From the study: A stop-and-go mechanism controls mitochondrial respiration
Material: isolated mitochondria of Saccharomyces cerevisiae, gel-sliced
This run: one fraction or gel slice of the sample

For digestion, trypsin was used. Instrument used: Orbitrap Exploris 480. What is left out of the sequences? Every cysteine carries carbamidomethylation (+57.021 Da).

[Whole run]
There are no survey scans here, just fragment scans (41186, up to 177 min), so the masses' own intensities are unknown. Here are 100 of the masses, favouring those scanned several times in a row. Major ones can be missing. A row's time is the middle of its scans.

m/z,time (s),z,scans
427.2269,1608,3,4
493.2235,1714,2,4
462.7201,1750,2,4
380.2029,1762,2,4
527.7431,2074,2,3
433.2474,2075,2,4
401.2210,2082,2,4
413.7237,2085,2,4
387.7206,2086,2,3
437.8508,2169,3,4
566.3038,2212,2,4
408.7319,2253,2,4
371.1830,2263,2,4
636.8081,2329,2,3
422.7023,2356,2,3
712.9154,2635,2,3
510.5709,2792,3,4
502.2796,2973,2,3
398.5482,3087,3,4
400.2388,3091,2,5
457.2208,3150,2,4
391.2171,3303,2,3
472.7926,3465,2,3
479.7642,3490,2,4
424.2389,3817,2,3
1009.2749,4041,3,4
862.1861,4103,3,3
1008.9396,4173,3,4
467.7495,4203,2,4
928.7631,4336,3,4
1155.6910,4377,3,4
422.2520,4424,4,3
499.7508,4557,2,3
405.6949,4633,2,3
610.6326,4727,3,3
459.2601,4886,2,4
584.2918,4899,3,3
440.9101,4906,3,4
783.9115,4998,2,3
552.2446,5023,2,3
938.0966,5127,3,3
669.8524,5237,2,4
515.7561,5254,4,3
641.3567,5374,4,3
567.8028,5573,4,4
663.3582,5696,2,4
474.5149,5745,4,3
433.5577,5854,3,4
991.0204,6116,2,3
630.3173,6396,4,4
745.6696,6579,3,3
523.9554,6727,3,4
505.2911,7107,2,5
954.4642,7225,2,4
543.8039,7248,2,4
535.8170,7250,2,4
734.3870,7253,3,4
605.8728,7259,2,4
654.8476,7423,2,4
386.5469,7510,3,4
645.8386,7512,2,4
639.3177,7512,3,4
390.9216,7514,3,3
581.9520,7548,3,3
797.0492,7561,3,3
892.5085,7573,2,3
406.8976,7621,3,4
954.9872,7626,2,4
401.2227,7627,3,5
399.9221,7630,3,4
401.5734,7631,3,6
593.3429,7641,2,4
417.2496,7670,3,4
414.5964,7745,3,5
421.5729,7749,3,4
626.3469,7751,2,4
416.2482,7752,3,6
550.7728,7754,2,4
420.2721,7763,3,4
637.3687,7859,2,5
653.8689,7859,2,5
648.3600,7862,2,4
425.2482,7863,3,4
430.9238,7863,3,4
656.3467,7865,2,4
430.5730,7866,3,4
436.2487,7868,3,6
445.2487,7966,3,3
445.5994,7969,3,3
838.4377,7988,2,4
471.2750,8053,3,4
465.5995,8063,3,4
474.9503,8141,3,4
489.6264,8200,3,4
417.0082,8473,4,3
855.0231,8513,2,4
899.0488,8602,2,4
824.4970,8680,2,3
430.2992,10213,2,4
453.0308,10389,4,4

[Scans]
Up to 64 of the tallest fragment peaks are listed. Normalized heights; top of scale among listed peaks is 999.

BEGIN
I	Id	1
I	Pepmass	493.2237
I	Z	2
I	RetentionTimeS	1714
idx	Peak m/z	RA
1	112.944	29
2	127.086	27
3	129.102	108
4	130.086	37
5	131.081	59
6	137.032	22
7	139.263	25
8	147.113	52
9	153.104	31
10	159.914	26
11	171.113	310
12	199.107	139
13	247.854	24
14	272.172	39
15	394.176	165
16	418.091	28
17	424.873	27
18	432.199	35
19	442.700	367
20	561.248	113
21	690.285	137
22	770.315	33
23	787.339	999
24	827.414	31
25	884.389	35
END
Peak assignments: {"y2": 272.172, "y3": 432.199, "y4": 561.248, "y5": 690.285, "y6": 787.339, "y6^2+": 394.176, "y7": 884.389, "y7^2+": 442.700, "b2": 199.107, "y6-NH3": 770.315, "a2": 171.113}
First choice: TPPEECPR
Probability: 99%
Alternatives: nothing close

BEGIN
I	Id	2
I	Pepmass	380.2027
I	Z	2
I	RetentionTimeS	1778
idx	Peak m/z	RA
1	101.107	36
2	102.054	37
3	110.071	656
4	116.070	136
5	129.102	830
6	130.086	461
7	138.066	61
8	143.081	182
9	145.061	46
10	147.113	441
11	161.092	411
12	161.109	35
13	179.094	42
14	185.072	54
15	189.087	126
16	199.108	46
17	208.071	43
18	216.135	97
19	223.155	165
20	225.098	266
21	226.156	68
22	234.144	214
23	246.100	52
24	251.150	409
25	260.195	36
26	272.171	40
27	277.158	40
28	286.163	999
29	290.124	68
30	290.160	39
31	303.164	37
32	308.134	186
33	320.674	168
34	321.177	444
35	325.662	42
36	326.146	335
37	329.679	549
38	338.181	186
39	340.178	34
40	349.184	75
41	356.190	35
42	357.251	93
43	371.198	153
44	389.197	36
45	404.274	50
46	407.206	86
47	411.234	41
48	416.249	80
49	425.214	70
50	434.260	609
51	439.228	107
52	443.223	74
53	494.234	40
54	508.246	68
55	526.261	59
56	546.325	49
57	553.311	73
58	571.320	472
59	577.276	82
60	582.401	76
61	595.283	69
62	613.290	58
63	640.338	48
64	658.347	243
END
Peak assignments: {"y1": 147.113, "y2": 234.144, "y3": 321.177, "y4": 434.260, "y5": 571.320, "y5^2+": 286.163, "y6": 658.347, "y6^2+": 329.679, "b2": 189.087, "b3": 326.146, "b4": 439.228, "b5": 526.261, "b6": 613.290, "y1-H2O": 129.102, "y1-NH3": 130.086, "y2-H2O": 216.135, "y3-H2O": 303.164, "y4-H2O": 416.249, "y5-H2O": 553.311, "y5-H2O^2+": 277.158, "y6-H2O": 640.338, "y6-H2O^2+": 320.674, "b3-H2O": 308.134, "b5-H2O": 508.246, "b6-H2O": 595.283, "a2": 161.092, "a4": 411.234, "prec-H2O^2+": 371.198, "HL-CO internal": 223.155, "SH internal": 225.098, "HL internal": 251.150, "SHL internal": 338.181, "SHLS internal": 425.214, "immonium K": 101.107, "immonium H": 110.071}
First choice: TSHLSSK
Probability: 99%
Alternatives: nothing close

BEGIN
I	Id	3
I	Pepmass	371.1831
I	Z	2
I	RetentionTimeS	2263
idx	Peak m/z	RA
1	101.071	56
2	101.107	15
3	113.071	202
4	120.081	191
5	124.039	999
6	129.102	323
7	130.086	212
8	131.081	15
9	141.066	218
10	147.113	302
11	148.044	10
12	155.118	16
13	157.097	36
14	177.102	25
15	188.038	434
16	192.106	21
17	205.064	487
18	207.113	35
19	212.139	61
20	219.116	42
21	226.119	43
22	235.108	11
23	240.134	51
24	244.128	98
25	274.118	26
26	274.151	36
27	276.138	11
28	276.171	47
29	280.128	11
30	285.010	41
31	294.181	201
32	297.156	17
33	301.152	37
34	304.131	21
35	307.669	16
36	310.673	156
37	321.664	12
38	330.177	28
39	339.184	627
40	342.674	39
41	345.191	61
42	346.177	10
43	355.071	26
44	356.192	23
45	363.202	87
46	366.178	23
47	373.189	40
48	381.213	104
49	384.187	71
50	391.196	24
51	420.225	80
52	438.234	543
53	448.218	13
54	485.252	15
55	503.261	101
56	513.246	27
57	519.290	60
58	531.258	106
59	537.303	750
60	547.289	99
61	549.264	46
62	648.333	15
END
Peak assignments: {"y1": 147.113, "y2": 294.181, "y3": 381.213, "y4": 438.234, "y5": 537.303, "y6^2+": 342.674, "b2": 205.064, "b3": 304.131, "y1-H2O": 129.102, "y1-NH3": 130.086, "y2-H2O": 276.171, "y3-H2O": 363.202, "y4-H2O": 420.225, "y5-H2O": 519.290, "y6-CH4SO^2+": 310.673, "b2-CH4SO": 141.066, "b3-CH4SO": 240.134, "b4-CH4SO": 297.156, "b5-CH4SO": 384.187, "b6-CH4SO": 531.258, "a3": 276.138, "prec-CH4SO^2+": 339.184, "VG internal": 157.097, "SF-CO internal": 207.113, "VGS-H2O internal": 226.119, "SF internal": 235.108, "VGS internal": 244.128, "VGSF internal": 391.196, "immonium K": 101.107, "immonium F": 120.081}
First choice: GM[Oxidation]VGSFK
Probability: 99%
Alternatives: nothing close

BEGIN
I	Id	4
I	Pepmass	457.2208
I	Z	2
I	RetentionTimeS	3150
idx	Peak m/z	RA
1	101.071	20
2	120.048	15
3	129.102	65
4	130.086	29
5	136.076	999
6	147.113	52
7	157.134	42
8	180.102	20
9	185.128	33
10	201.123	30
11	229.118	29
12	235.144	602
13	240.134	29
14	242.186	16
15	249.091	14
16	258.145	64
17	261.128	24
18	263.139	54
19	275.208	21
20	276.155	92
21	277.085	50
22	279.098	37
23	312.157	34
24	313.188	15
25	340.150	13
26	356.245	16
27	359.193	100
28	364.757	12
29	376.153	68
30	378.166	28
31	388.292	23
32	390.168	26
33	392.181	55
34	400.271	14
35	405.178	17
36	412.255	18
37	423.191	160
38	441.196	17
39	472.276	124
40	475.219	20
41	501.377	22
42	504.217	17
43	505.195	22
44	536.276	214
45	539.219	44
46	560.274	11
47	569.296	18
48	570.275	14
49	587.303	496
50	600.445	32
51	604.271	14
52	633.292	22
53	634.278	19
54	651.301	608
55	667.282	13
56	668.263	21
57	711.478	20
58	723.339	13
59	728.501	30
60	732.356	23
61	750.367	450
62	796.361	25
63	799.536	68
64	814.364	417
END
Peak assignments: {"y1": 147.113, "y2": 276.155, "y3": 423.191, "y4": 536.276, "y5": 651.301, "y6": 814.364, "b2": 263.139, "b3": 378.166, "y1-H2O": 129.102, "y1-NH3": 130.086, "y2-H2O": 258.145, "y3-CH4SO": 359.193, "y3-H2O": 405.178, "y4-CH4SO": 472.276, "y5-CH4SO": 587.303, "y5-H2O": 633.292, "y5-NH3": 634.278, "y6-CH4SO": 750.367, "y6-H2O": 796.361, "a2": 235.144, "DL-CO internal": 201.123, "DL internal": 229.118, "M[Oxidation]E-CO internal": 249.091, "LM[Oxidation] internal": 261.128, "M[Oxidation]E internal": 277.085, "YD internal": 279.098, "DLM[Oxidation] internal": 376.153, "LM[Oxidation]E internal": 390.168, "YDL internal": 392.181, "DLM[Oxidation]E internal": 505.195, "YDLM[Oxidation] internal": 539.219, "immonium Y": 136.076}
First choice: VYDLM[Oxidation]EK
Probability: 99%
Alternatives: nothing close
Apparently also in the isolation window: IAQVLLKK, charge 2, m/z 456.82; its peaks: b2 185.128, y2 275.208, b3 313.188, y3 388.292, b4 412.255, y4 501.377, y5 600.445, y6 728.501, y7 799.536

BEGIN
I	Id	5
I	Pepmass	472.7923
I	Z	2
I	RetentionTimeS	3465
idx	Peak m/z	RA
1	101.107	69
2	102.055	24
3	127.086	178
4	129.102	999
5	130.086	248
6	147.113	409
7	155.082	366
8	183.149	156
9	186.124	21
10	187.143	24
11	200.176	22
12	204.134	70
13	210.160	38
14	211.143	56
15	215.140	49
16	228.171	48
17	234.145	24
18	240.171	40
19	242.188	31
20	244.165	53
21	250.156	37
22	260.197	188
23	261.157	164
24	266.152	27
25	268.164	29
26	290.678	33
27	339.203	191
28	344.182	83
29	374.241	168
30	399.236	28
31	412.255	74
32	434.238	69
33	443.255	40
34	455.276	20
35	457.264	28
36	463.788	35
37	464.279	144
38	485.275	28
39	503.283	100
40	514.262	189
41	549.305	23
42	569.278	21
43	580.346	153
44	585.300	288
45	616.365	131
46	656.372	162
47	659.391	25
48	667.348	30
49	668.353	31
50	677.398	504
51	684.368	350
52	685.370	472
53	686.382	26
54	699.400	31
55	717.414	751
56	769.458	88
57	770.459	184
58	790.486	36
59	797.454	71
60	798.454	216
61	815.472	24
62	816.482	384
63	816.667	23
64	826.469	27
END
Peak assignments: {"y1": 147.113, "y2": 204.134, "y3": 261.157, "y4": 374.241, "y5": 503.283, "y6": 616.365, "y7": 717.414, "y8": 816.482, "b2": 228.171, "y1-H2O": 129.102, "y1-NH3": 130.086, "y2-H2O": 186.124, "y5-H2O": 485.275, "y7-H2O": 699.400, "b2-H2O": 210.160, "b2-NH3": 211.143, "a1": 101.107, "a2": 200.176, "prec-H2O^2+": 463.788, "prec-NH3^2+": 464.279, "TLE internal": 344.182, "TLEL internal": 457.264, "immonium E": 102.055}
First choice: KVTLELGGK
Probability: 99%
Alternatives: nothing close
Apparently also in the isolation window: RLEDAVLK, charge 2, m/z 472.28; its peaks: y2 260.197, b3 399.236, b4 514.262, b5 585.300, b6 684.368, b7 797.454

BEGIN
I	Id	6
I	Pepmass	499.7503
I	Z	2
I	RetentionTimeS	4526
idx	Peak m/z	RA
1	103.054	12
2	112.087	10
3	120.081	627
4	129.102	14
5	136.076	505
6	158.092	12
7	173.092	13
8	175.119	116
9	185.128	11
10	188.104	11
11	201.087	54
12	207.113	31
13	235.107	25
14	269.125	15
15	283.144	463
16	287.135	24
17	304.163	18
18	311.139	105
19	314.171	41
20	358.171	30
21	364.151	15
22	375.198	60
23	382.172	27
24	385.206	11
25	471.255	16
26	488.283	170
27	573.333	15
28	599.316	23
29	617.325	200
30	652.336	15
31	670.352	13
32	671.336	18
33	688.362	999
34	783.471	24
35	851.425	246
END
Peak assignments: {"y1": 175.119, "y2": 304.163, "y3": 375.198, "y4": 488.283, "y5": 617.325, "y6": 688.362, "y7": 851.425, "b2": 311.139, "b3": 382.172, "y1-NH3": 158.092, "y2-NH3": 287.135, "y3-NH3": 358.171, "y4-NH3": 471.255, "y5-H2O": 599.316, "y6-H2O": 670.352, "y6-NH3": 671.336, "a2": 283.144, "AE-CO internal": 173.092, "LA internal": 185.128, "AE internal": 201.087, "YA-CO internal": 207.113, "YA internal": 235.107, "AEL internal": 314.171, "YAE internal": 364.151, "AELA internal": 385.206, "immonium R-NH3": 112.087, "immonium F": 120.081, "immonium Y": 136.076}
First choice: FYAELAER
Probability: 99%
Alternatives: nothing close

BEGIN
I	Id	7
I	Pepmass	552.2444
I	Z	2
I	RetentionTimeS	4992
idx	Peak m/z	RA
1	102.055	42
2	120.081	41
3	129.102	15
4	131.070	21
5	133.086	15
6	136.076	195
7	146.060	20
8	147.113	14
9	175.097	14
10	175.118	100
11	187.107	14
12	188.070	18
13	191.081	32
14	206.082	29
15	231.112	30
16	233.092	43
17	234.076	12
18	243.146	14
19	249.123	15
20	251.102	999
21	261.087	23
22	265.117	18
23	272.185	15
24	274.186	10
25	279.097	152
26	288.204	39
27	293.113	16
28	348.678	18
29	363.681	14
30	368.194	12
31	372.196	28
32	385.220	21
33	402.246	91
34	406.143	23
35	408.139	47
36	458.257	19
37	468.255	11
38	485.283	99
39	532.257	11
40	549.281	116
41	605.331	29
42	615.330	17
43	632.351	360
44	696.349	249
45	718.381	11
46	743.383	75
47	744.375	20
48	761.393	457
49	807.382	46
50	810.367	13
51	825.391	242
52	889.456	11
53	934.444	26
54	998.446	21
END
Peak assignments: {"y1": 175.118, "y2": 288.204, "y3": 402.246, "y4": 549.281, "y5": 696.349, "y5^2+": 348.678, "y6": 825.391, "b2": 279.097, "b3": 408.139, "y3-NH3": 385.220, "y4-CH4SO": 485.283, "y4-NH3": 532.257, "y5-CH4SO": 632.351, "y6-CH4SO": 761.393, "y6-H2O": 807.382, "b2-H2O": 261.087, "a2": 251.102, "YE-CO internal": 265.117, "YE internal": 293.113, "immonium E": 102.055, "immonium F": 120.081, "immonium Y": 136.076}
First choice: DYEFM[Oxidation]NIR
Probability: 99%
Alternatives: nothing close

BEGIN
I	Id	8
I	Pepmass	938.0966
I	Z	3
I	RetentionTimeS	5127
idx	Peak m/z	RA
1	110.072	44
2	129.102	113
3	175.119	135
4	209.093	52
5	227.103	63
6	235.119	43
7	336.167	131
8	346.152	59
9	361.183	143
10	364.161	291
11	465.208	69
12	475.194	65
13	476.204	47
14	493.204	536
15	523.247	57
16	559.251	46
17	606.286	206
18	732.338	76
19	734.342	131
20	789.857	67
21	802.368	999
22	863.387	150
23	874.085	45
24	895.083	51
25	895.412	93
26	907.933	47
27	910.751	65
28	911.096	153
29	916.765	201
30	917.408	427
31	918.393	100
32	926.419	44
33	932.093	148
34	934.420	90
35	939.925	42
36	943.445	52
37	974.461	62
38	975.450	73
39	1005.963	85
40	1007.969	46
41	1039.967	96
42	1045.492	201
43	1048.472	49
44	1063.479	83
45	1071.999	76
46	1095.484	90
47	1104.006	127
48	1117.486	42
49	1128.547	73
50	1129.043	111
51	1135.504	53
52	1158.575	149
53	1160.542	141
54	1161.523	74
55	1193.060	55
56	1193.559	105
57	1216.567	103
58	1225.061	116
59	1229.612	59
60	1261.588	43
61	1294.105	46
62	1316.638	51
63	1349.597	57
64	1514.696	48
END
Peak assignments: {"y1": 175.119, "y3": 361.183, "y4": 476.204, "y7": 802.368, "y8": 917.408, "y9": 1045.492, "y9^2+": 523.247, "y10": 1158.575, "y11": 1229.612, "y12": 1316.638, "y13^2+": 732.338, "y14^2+": 789.857, "y17^2+": 939.925, "y18^2+": 975.450, "y19^2+": 1039.967, "y20^2+": 1104.006, "y21^2+": 1160.542, "y22^2+": 1225.061, "y24^3+": 895.083, "b2": 227.103, "b3": 364.161, "b4": 493.204, "b5": 606.286, "b6": 734.342, "b7": 863.387, "b8": 934.420, "b9": 1048.472, "b10": 1135.504, "b12": 1349.597, "b18^2+": 1005.963, "y5-H2O": 559.251, "y17-CH4SO^2+": 907.933, "y18-CH4SO^2+": 943.445, "y19-CH4SO^2+": 1007.969, "y20-CH4SO^2+": 1071.999, "y20-NH3^2+": 1095.484, "y21-CH4SO^2+": 1128.547, "y22-CH4SO^2+": 1193.060, "b2-H2O": 209.093, "b3-H2O": 346.152, "b4-H2O": 475.194, "b10-H2O": 1117.486, "b11-H2O": 1216.567, "a3": 336.167, "a4": 465.208, "prec-CH4SO^3+": 916.765, "prec-H2O^3+": 932.093, "PH internal": 235.119, "immonium H": 110.072, "y24^3+ M+1": 895.412, "y21-CH4SO^2+ M+1": 1129.043, "y22-CH4SO^2+ M+1": 1193.559}
First choice: [Formyl]-TPHEIQEANSVDM[Oxidation]SALKDPQTDADR
Probability: 85%
Alternatives: nothing close

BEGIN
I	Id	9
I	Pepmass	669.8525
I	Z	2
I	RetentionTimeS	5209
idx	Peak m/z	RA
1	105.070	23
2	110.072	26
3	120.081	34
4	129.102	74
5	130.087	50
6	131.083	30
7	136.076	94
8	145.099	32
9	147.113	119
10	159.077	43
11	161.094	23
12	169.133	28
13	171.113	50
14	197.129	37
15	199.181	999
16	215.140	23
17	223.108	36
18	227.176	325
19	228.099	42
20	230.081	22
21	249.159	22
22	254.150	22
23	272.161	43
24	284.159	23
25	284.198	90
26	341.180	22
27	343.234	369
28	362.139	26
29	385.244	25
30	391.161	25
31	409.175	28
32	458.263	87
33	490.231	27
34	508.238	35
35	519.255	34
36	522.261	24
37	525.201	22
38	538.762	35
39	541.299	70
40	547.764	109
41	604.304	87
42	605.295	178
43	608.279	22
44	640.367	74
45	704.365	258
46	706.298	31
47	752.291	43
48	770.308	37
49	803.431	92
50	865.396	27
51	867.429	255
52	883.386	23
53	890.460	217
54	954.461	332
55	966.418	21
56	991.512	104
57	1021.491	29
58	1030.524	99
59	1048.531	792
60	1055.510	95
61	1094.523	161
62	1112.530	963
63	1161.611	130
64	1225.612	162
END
Peak assignments: {"y1": 147.113, "y3": 343.234, "y4": 458.263, "y5": 605.295, "y6": 704.365, "y7": 867.429, "y8": 954.461, "y9": 1055.510, "y10": 1112.530, "y11": 1225.612, "b2": 227.176, "b3": 284.198, "b4": 385.244, "y1-H2O": 129.102, "y1-NH3": 130.087, "y5-CH4SO": 541.299, "y6-CH4SO": 640.367, "y7-CH4SO": 803.431, "y8-CH4SO": 890.460, "y9-CH4SO": 991.512, "y9-H2O^2+": 519.255, "y10-CH4SO": 1048.531, "y10-H2O": 1094.523, "y10-H2O^2+": 547.764, "y11-CH4SO": 1161.611, "y11-H2O^2+": 604.304, "a2": 199.181, "GT-CO internal": 131.083, "GT internal": 159.077, "PV-CO internal": 169.133, "LG internal": 171.113, "PV internal": 197.129, "LGT-H2O internal": 254.150, "LGT internal": 272.161, "VM[Oxidation]D internal": 362.139, "GTSY internal": 409.175, "YVM[Oxidation]D internal": 525.201, "immonium Y": 136.076}
First choice: ILGTSYVM[Oxidation]DPVK
Probability: 99%
Alternatives: nothing close

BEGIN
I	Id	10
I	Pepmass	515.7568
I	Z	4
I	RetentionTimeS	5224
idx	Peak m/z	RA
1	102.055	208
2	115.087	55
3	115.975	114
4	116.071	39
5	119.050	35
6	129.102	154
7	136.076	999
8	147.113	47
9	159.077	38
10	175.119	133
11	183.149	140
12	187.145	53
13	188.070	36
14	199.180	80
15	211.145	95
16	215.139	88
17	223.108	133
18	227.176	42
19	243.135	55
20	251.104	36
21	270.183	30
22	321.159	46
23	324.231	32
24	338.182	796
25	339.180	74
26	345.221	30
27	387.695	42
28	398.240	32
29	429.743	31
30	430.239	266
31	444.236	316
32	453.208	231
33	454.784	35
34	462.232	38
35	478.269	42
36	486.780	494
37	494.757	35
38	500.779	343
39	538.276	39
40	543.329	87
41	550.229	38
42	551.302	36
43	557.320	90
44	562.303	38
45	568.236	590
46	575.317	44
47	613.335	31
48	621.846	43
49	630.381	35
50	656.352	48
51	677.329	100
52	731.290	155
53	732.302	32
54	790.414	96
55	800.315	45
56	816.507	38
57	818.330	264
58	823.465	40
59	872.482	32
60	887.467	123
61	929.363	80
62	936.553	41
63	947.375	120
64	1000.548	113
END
Peak assignments: {"y1": 175.119, "y2": 338.182, "y3": 453.208, "y4": 568.236, "y6": 818.330, "y7": 947.375, "b5": 562.303, "b6": 677.329, "b7^2+": 387.695, "b8": 887.467, "b8^2+": 444.236, "b9": 1000.548, "b9^2+": 500.779, "b10^2+": 557.320, "b11^2+": 621.846, "y2-NH3": 321.159, "y4-H2O": 550.229, "y6-H2O": 800.315, "y7-H2O": 929.363, "b6-CH4SO": 613.335, "b8-CH4SO": 823.465, "b9-CH4SO": 936.553, "b12-H2O^2+": 656.352, "GT internal": 159.077, "PI-CO internal": 183.149, "II-CO internal": 199.180, "PI internal": 211.145, "IE-CO internal": 215.139, "SY-CO internal": 223.108, "II internal": 227.176, "IE internal": 243.135, "SY internal": 251.104, "PII internal": 324.231, "immonium E": 102.055, "immonium Y": 136.076}
First choice: KGTM[Oxidation]KDPIIIESYDDYR
Probability: 99%
Alternatives: nothing close

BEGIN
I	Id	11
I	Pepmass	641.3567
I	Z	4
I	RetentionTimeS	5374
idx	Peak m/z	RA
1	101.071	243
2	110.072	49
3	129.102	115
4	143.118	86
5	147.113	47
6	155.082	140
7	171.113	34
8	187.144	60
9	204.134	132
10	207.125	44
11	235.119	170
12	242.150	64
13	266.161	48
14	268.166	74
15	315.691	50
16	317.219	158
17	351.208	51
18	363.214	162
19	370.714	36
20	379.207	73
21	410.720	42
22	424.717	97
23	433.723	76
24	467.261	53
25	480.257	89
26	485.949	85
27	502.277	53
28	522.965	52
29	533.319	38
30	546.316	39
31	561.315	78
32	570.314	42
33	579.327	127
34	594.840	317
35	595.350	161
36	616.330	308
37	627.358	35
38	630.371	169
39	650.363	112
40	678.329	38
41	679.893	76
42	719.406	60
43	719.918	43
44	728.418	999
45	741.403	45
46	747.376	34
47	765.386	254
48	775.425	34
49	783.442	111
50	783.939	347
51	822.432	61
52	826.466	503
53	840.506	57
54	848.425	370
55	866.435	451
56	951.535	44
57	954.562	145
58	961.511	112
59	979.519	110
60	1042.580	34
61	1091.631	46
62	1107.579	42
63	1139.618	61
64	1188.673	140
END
Peak assignments: {"y1": 147.113, "y2": 204.134, "y3": 317.219, "y6": 616.330, "y8": 826.466, "y9": 954.562, "y10": 1091.631, "y10^2+": 546.316, "y11": 1188.673, "y11^2+": 594.840, "y13^2+": 679.893, "y14^2+": 728.418, "y14^3+": 485.949, "b2": 171.113, "b3": 242.150, "b4": 379.207, "b5": 480.257, "b6": 579.327, "b7": 650.363, "b8": 765.386, "b9": 866.435, "b9^2+": 433.723, "b10": 979.519, "b11": 1107.579, "y1-H2O": 129.102, "y15-H2O^2+": 783.442, "y15-NH3^2+": 783.939, "b6-H2O": 561.315, "b8-H2O": 747.376, "b9-H2O": 848.425, "b9-H2O^2+": 424.717, "b10-H2O": 961.511, "a2": 143.118, "PG internal": 155.082, "PH-CO internal": 207.125, "PH internal": 235.119, "HK internal": 266.161, "PGL internal": 268.166, "PHK internal": 363.214, "PGLPH internal": 502.277, "PGLPHK internal": 630.371, "immonium Q": 101.071, "immonium H": 110.072}
First choice: AVAHTVADTLQPGLPHKPLPSDLGK
Probability: 99%
Alternatives: nothing close

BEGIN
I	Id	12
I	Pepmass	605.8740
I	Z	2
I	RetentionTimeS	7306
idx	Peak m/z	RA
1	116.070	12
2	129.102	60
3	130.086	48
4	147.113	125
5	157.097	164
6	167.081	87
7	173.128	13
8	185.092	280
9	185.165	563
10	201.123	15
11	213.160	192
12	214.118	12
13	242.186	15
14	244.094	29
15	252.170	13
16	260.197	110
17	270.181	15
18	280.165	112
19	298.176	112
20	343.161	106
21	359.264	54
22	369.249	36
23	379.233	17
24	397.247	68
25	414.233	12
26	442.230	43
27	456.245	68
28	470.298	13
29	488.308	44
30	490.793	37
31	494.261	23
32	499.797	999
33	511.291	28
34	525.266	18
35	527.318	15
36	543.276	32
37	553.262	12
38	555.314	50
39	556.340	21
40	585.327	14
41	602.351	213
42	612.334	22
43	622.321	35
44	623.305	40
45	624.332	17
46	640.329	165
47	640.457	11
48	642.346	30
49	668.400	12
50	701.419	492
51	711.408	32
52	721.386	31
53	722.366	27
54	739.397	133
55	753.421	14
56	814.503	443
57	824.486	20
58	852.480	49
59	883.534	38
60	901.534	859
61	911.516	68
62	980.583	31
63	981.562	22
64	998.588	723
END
Peak assignments: {"y1": 147.113, "y2": 260.197, "y3": 359.264, "y4": 488.308, "y5": 602.351, "y6": 701.419, "y7": 814.503, "y8": 901.534, "y9": 998.588, "y9^2+": 499.797, "y10^2+": 556.340, "b2": 213.160, "b4": 397.247, "b8": 852.480, "y1-H2O": 129.102, "y1-NH3": 130.086, "y2-H2O": 242.186, "y4-H2O": 470.298, "y5-NH3": 585.327, "y9-H2O": 980.583, "y9-NH3": 981.562, "y9-H2O^2+": 490.793, "b4-H2O": 379.233, "a2": 185.165, "a4": 369.249, "a8": 824.486, "PS-CO internal": 157.097, "PS-H2O internal": 167.081, "SI-CO internal": 173.128, "PS internal": 185.092, "SI internal": 201.123, "VN internal": 214.118, "NE internal": 244.094, "LPS-H2O internal": 280.165, "LPS internal": 298.176, "VNE internal": 343.161, "SIVN internal": 414.233, "VNEV internal": 442.230, "IVNE internal": 456.245, "PSIVN internal": 511.291, "PSIVNE internal": 640.329}
First choice: VLPSIVNEVLK
Probability: 99%
Alternatives: nothing close

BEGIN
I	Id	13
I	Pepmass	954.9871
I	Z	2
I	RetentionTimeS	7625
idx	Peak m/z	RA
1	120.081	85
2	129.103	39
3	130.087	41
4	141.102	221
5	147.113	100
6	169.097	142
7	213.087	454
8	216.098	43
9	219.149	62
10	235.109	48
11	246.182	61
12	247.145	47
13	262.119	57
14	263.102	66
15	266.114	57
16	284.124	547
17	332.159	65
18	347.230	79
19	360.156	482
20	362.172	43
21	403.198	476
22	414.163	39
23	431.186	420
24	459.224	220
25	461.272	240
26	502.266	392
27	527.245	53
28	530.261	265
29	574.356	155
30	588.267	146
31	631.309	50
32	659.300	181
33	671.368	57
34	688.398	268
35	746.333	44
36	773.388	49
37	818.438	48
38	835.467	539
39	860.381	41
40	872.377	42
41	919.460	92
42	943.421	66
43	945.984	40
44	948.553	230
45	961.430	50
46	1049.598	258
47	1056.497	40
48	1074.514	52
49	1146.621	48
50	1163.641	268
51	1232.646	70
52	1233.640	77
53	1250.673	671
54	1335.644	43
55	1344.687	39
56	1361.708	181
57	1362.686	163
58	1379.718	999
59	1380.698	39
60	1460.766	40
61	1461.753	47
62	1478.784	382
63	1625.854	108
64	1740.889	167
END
Peak assignments: {"y1": 147.113, "y2": 246.182, "y3": 347.230, "y4": 461.272, "y5": 574.356, "y6": 688.398, "y7": 835.467, "y8": 948.553, "y9": 1049.598, "y10": 1163.641, "y11": 1250.673, "y12": 1379.718, "y13": 1478.784, "y14": 1625.854, "y15": 1740.889, "b2": 169.097, "b3": 284.124, "b5": 530.261, "b6": 659.300, "b7": 746.333, "b8": 860.381, "b9": 961.430, "b10": 1074.514, "y1-H2O": 129.103, "y1-NH3": 130.087, "y6-NH3": 671.368, "y7-NH3": 818.438, "y10-NH3": 1146.621, "y11-NH3": 1233.640, "y12-H2O": 1361.708, "y12-NH3": 1362.686, "y13-H2O": 1460.766, "y13-NH3": 1461.753, "b3-H2O": 266.114, "b9-H2O": 943.421, "b10-H2O": 1056.497, "a2": 141.102, "a5": 502.266, "a6": 631.309, "prec-H2O^2+": 945.984, "PD internal": 213.087, "NT internal": 216.098, "FV-CO internal": 219.149, "DF-CO internal": 235.109, "FV internal": 247.145, "FN internal": 262.119, "DF internal": 263.102, "PDF internal": 360.156, "DFV internal": 362.172, "PDFV internal": 459.224, "PDFVE internal": 588.267, "immonium F": 120.081}
First choice: APDFVESNTIFNLNTVK
Probability: 99%
Alternatives: nothing close

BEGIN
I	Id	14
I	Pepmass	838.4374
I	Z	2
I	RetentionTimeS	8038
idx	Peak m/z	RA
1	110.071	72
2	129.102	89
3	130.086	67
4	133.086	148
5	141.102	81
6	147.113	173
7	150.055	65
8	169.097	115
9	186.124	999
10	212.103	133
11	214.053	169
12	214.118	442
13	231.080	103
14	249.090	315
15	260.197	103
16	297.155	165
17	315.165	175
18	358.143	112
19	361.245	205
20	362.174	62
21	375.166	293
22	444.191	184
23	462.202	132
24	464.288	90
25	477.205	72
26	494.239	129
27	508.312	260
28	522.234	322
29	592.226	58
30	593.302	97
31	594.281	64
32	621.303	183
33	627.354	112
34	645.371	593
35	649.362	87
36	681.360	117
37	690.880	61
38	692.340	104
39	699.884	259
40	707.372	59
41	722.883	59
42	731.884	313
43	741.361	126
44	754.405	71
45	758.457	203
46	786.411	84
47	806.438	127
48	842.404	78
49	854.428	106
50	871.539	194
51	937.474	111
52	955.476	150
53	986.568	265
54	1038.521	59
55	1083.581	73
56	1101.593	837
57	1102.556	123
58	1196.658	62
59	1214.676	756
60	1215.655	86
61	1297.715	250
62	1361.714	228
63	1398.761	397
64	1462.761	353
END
Peak assignments: {"y1": 147.113, "y2": 260.197, "y3": 361.245, "y4": 508.312, "y5": 645.371, "y6": 758.457, "y7": 871.539, "y8": 986.568, "y9": 1101.593, "y10": 1214.676, "y11": 1361.714, "y11^2+": 681.360, "y12": 1462.761, "y12^2+": 731.884, "b2": 214.118, "b3": 315.165, "b4": 462.202, "y1-H2O": 129.102, "y1-NH3": 130.086, "y9-H2O": 1083.581, "y10-H2O": 1196.658, "y11-CH4SO": 1297.715, "y11-CH4SO^2+": 649.362, "y12-CH4SO": 1398.761, "y12-CH4SO^2+": 699.884, "y12-H2O^2+": 722.883, "b3-H2O": 297.155, "b4-H2O": 444.191, "b8-CH4SO": 854.428, "a2": 186.124, "prec-CH4SO^2+": 806.438, "TM[Oxidation]-H2O internal": 231.080, "TM[Oxidation] internal": 249.090, "TM[Oxidation]I internal": 362.174, "TM[Oxidation]ID internal": 477.205, "immonium H": 110.071}
First choice: NVTM[Oxidation]IDDLIHFTLK
Probability: 99%
Alternatives: nothing close

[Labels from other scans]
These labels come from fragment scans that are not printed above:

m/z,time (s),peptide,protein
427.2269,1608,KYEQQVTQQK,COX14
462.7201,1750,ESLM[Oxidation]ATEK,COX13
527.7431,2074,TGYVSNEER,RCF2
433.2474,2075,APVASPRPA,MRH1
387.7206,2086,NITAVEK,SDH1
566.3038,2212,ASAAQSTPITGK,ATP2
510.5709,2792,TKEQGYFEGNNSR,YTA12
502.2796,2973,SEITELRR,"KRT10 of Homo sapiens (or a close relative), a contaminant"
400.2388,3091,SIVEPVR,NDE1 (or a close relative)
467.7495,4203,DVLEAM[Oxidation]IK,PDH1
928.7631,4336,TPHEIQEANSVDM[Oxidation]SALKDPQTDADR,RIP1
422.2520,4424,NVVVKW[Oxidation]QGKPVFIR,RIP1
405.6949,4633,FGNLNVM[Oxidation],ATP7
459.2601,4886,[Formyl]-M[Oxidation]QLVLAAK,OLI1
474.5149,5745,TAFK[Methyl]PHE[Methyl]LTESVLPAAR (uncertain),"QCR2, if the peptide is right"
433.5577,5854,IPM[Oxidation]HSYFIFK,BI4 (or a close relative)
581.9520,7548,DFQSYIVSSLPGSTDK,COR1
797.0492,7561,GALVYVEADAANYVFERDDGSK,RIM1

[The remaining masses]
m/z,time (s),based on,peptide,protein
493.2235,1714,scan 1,TPPEECPR,MRP1
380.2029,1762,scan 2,TSHLSSK,QCR10
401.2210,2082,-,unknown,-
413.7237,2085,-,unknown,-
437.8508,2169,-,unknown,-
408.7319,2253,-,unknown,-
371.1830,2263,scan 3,GM[Oxidation]VGSFK,MIR1
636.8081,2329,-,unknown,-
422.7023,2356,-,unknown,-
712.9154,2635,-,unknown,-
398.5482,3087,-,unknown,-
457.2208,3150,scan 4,VYDLM[Oxidation]EK,ADH3
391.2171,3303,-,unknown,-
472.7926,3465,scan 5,KVTLELGGK,ALD4 (or a close relative)
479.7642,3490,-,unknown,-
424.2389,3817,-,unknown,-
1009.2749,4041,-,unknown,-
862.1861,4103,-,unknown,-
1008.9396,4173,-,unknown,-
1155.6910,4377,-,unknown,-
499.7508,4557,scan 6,FYAELAER,COX9
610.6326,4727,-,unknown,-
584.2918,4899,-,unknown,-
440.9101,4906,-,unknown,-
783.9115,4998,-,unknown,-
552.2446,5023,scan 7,DYEFM[Oxidation]NIR,COX13
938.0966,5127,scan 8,[Formyl]-TPHEIQEANSVDM[Oxidation]SALKDPQTDADR,RIP1
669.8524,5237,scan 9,ILGTSYVM[Oxidation]DPVK,PDH1
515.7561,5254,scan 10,KGTM[Oxidation]KDPIIIESYDDYR,COX4
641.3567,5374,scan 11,AVAHTVADTLQPGLPHKPLPSDLGK,SDH1
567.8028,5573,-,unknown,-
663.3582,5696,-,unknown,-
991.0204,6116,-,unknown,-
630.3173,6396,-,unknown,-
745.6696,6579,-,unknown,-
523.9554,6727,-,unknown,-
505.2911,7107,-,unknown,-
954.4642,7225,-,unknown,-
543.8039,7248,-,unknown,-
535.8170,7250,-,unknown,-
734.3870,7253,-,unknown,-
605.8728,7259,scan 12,VLPSIVNEVLK,PHB2
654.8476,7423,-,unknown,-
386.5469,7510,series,"probably a PEG-type polymer or detergent, in a series 44.026 Da apart in neutral mass",-
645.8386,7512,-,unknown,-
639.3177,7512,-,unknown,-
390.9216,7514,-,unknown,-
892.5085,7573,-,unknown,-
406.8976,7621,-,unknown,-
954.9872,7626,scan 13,APDFVESNTIFNLNTVK,COX1
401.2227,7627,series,"probably a PEG-type polymer or detergent, in a series 44.026 Da apart in neutral mass",-
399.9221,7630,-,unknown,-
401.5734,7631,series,"probably a PEG-type polymer or detergent, in a series 44.026 Da apart in neutral mass",-
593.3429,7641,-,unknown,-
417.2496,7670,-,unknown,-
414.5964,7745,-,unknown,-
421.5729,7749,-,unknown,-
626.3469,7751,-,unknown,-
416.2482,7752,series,"probably a PEG-type polymer or detergent, in a series 44.026 Da apart in neutral mass",-
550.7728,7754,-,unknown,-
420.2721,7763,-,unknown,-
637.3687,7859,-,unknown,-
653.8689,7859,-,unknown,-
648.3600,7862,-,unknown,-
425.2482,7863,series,"probably a PEG-type polymer or detergent, in a series 44.026 Da apart in neutral mass",-
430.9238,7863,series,"probably a PEG-type polymer or detergent, in a series 44.026 Da apart in neutral mass",-
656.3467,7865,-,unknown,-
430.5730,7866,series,"probably a PEG-type polymer or detergent, in a series 44.026 Da apart in neutral mass",-
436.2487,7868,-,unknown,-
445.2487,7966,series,"probably a PEG-type polymer or detergent, in a series 44.026 Da apart in neutral mass",-
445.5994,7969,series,"probably a PEG-type polymer or detergent, in a series 44.026 Da apart in neutral mass",-
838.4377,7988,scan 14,NVTM[Oxidation]IDDLIHFTLK,COR1
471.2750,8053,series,"probably a PEG-type polymer or detergent, in a series 44.026 Da apart in neutral mass",-
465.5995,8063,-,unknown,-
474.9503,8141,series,"probably a PEG-type polymer or detergent, in a series 44.026 Da apart in neutral mass",-
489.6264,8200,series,"probably a PEG-type polymer or detergent, in a series 44.026 Da apart in neutral mass",-
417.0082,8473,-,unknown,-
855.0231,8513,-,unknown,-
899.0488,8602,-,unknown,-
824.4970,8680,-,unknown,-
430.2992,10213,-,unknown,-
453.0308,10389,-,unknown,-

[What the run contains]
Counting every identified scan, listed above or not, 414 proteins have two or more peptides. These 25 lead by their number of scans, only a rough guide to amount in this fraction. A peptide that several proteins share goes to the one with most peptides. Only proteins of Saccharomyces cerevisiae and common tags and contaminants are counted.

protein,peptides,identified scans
"ADP,ATP carrier protein 2 (PET9, P18239)",103,612
"Cytochrome b-c1 complex subunit 2, mitochondrial (QCR2, P07257)",105,543
"ATP synthase subunit beta, mitochondrial (ATP2, P00830)",88,464
"ATP synthase subunit alpha, mitochondrial (ATP1, P07251)",94,424
"Cytochrome b-c1 complex subunit 1, mitochondrial (COR1, P07256)",91,382
"Probable 2-methylcitrate dehydratase (PDH1, Q12428)",81,334
"Prohibitin-2 (PHB2, P50085)",66,326
"Mitochondrial inner membrane m-AAA protease component YTA12 (YTA12, P40341)",81,280
"Prohibitin-1 (PHB1, P40961)",61,275
"Cytochrome b-c1 complex subunit 7, mitochondrial (QCR7, P00128)",35,249
"Cytochrome c1, heme protein, mitochondrial (CYT1, P07143)",31,235
"Cytochrome b-c1 complex subunit Rieske, mitochondrial (RIP1, P08067)",41,234
"Mitochondrial escape protein 2 (YME2, P32843)",81,231
"Cytochrome c oxidase subunit 13, mitochondrial (COX13, P32799)",17,157
"Succinate/fumarate mitochondrial transporter (SFC1, P33303)",35,146
"Keratin, type II cytoskeletal 1 (KRT1, P04264, Homo sapiens), a common contaminant",59,144
"Keratin, type I cytoskeletal 10 (KRT10, P13645, Homo sapiens), a common contaminant",49,129
"External NADH-ubiquinone oxidoreductase 1, mitochondrial (NDE1, P40215)",43,124
"Cytochrome c oxidase subunit 5A, mitochondrial (COX5A, P00424)",29,122
"Plasma membrane ATPase 1 (PMA1, P05030)",53,121
"Rotenone-insensitive NADH-ubiquinone oxidoreductase, mitochondrial (NDI1, P32340)",44,118
"Mitochondrial inner membrane m-AAA protease component YTA10 (AFG3, P39925)",43,117
"D-lactate dehydrogenase [cytochrome] 1, mitochondrial (DLD1, P32891)",51,114
"Cytochrome c oxidase subunit 4, mitochondrial (COX4, P04037)",28,113
"Mitochondrial phosphate carrier protein (MIR1, P23641)",36,111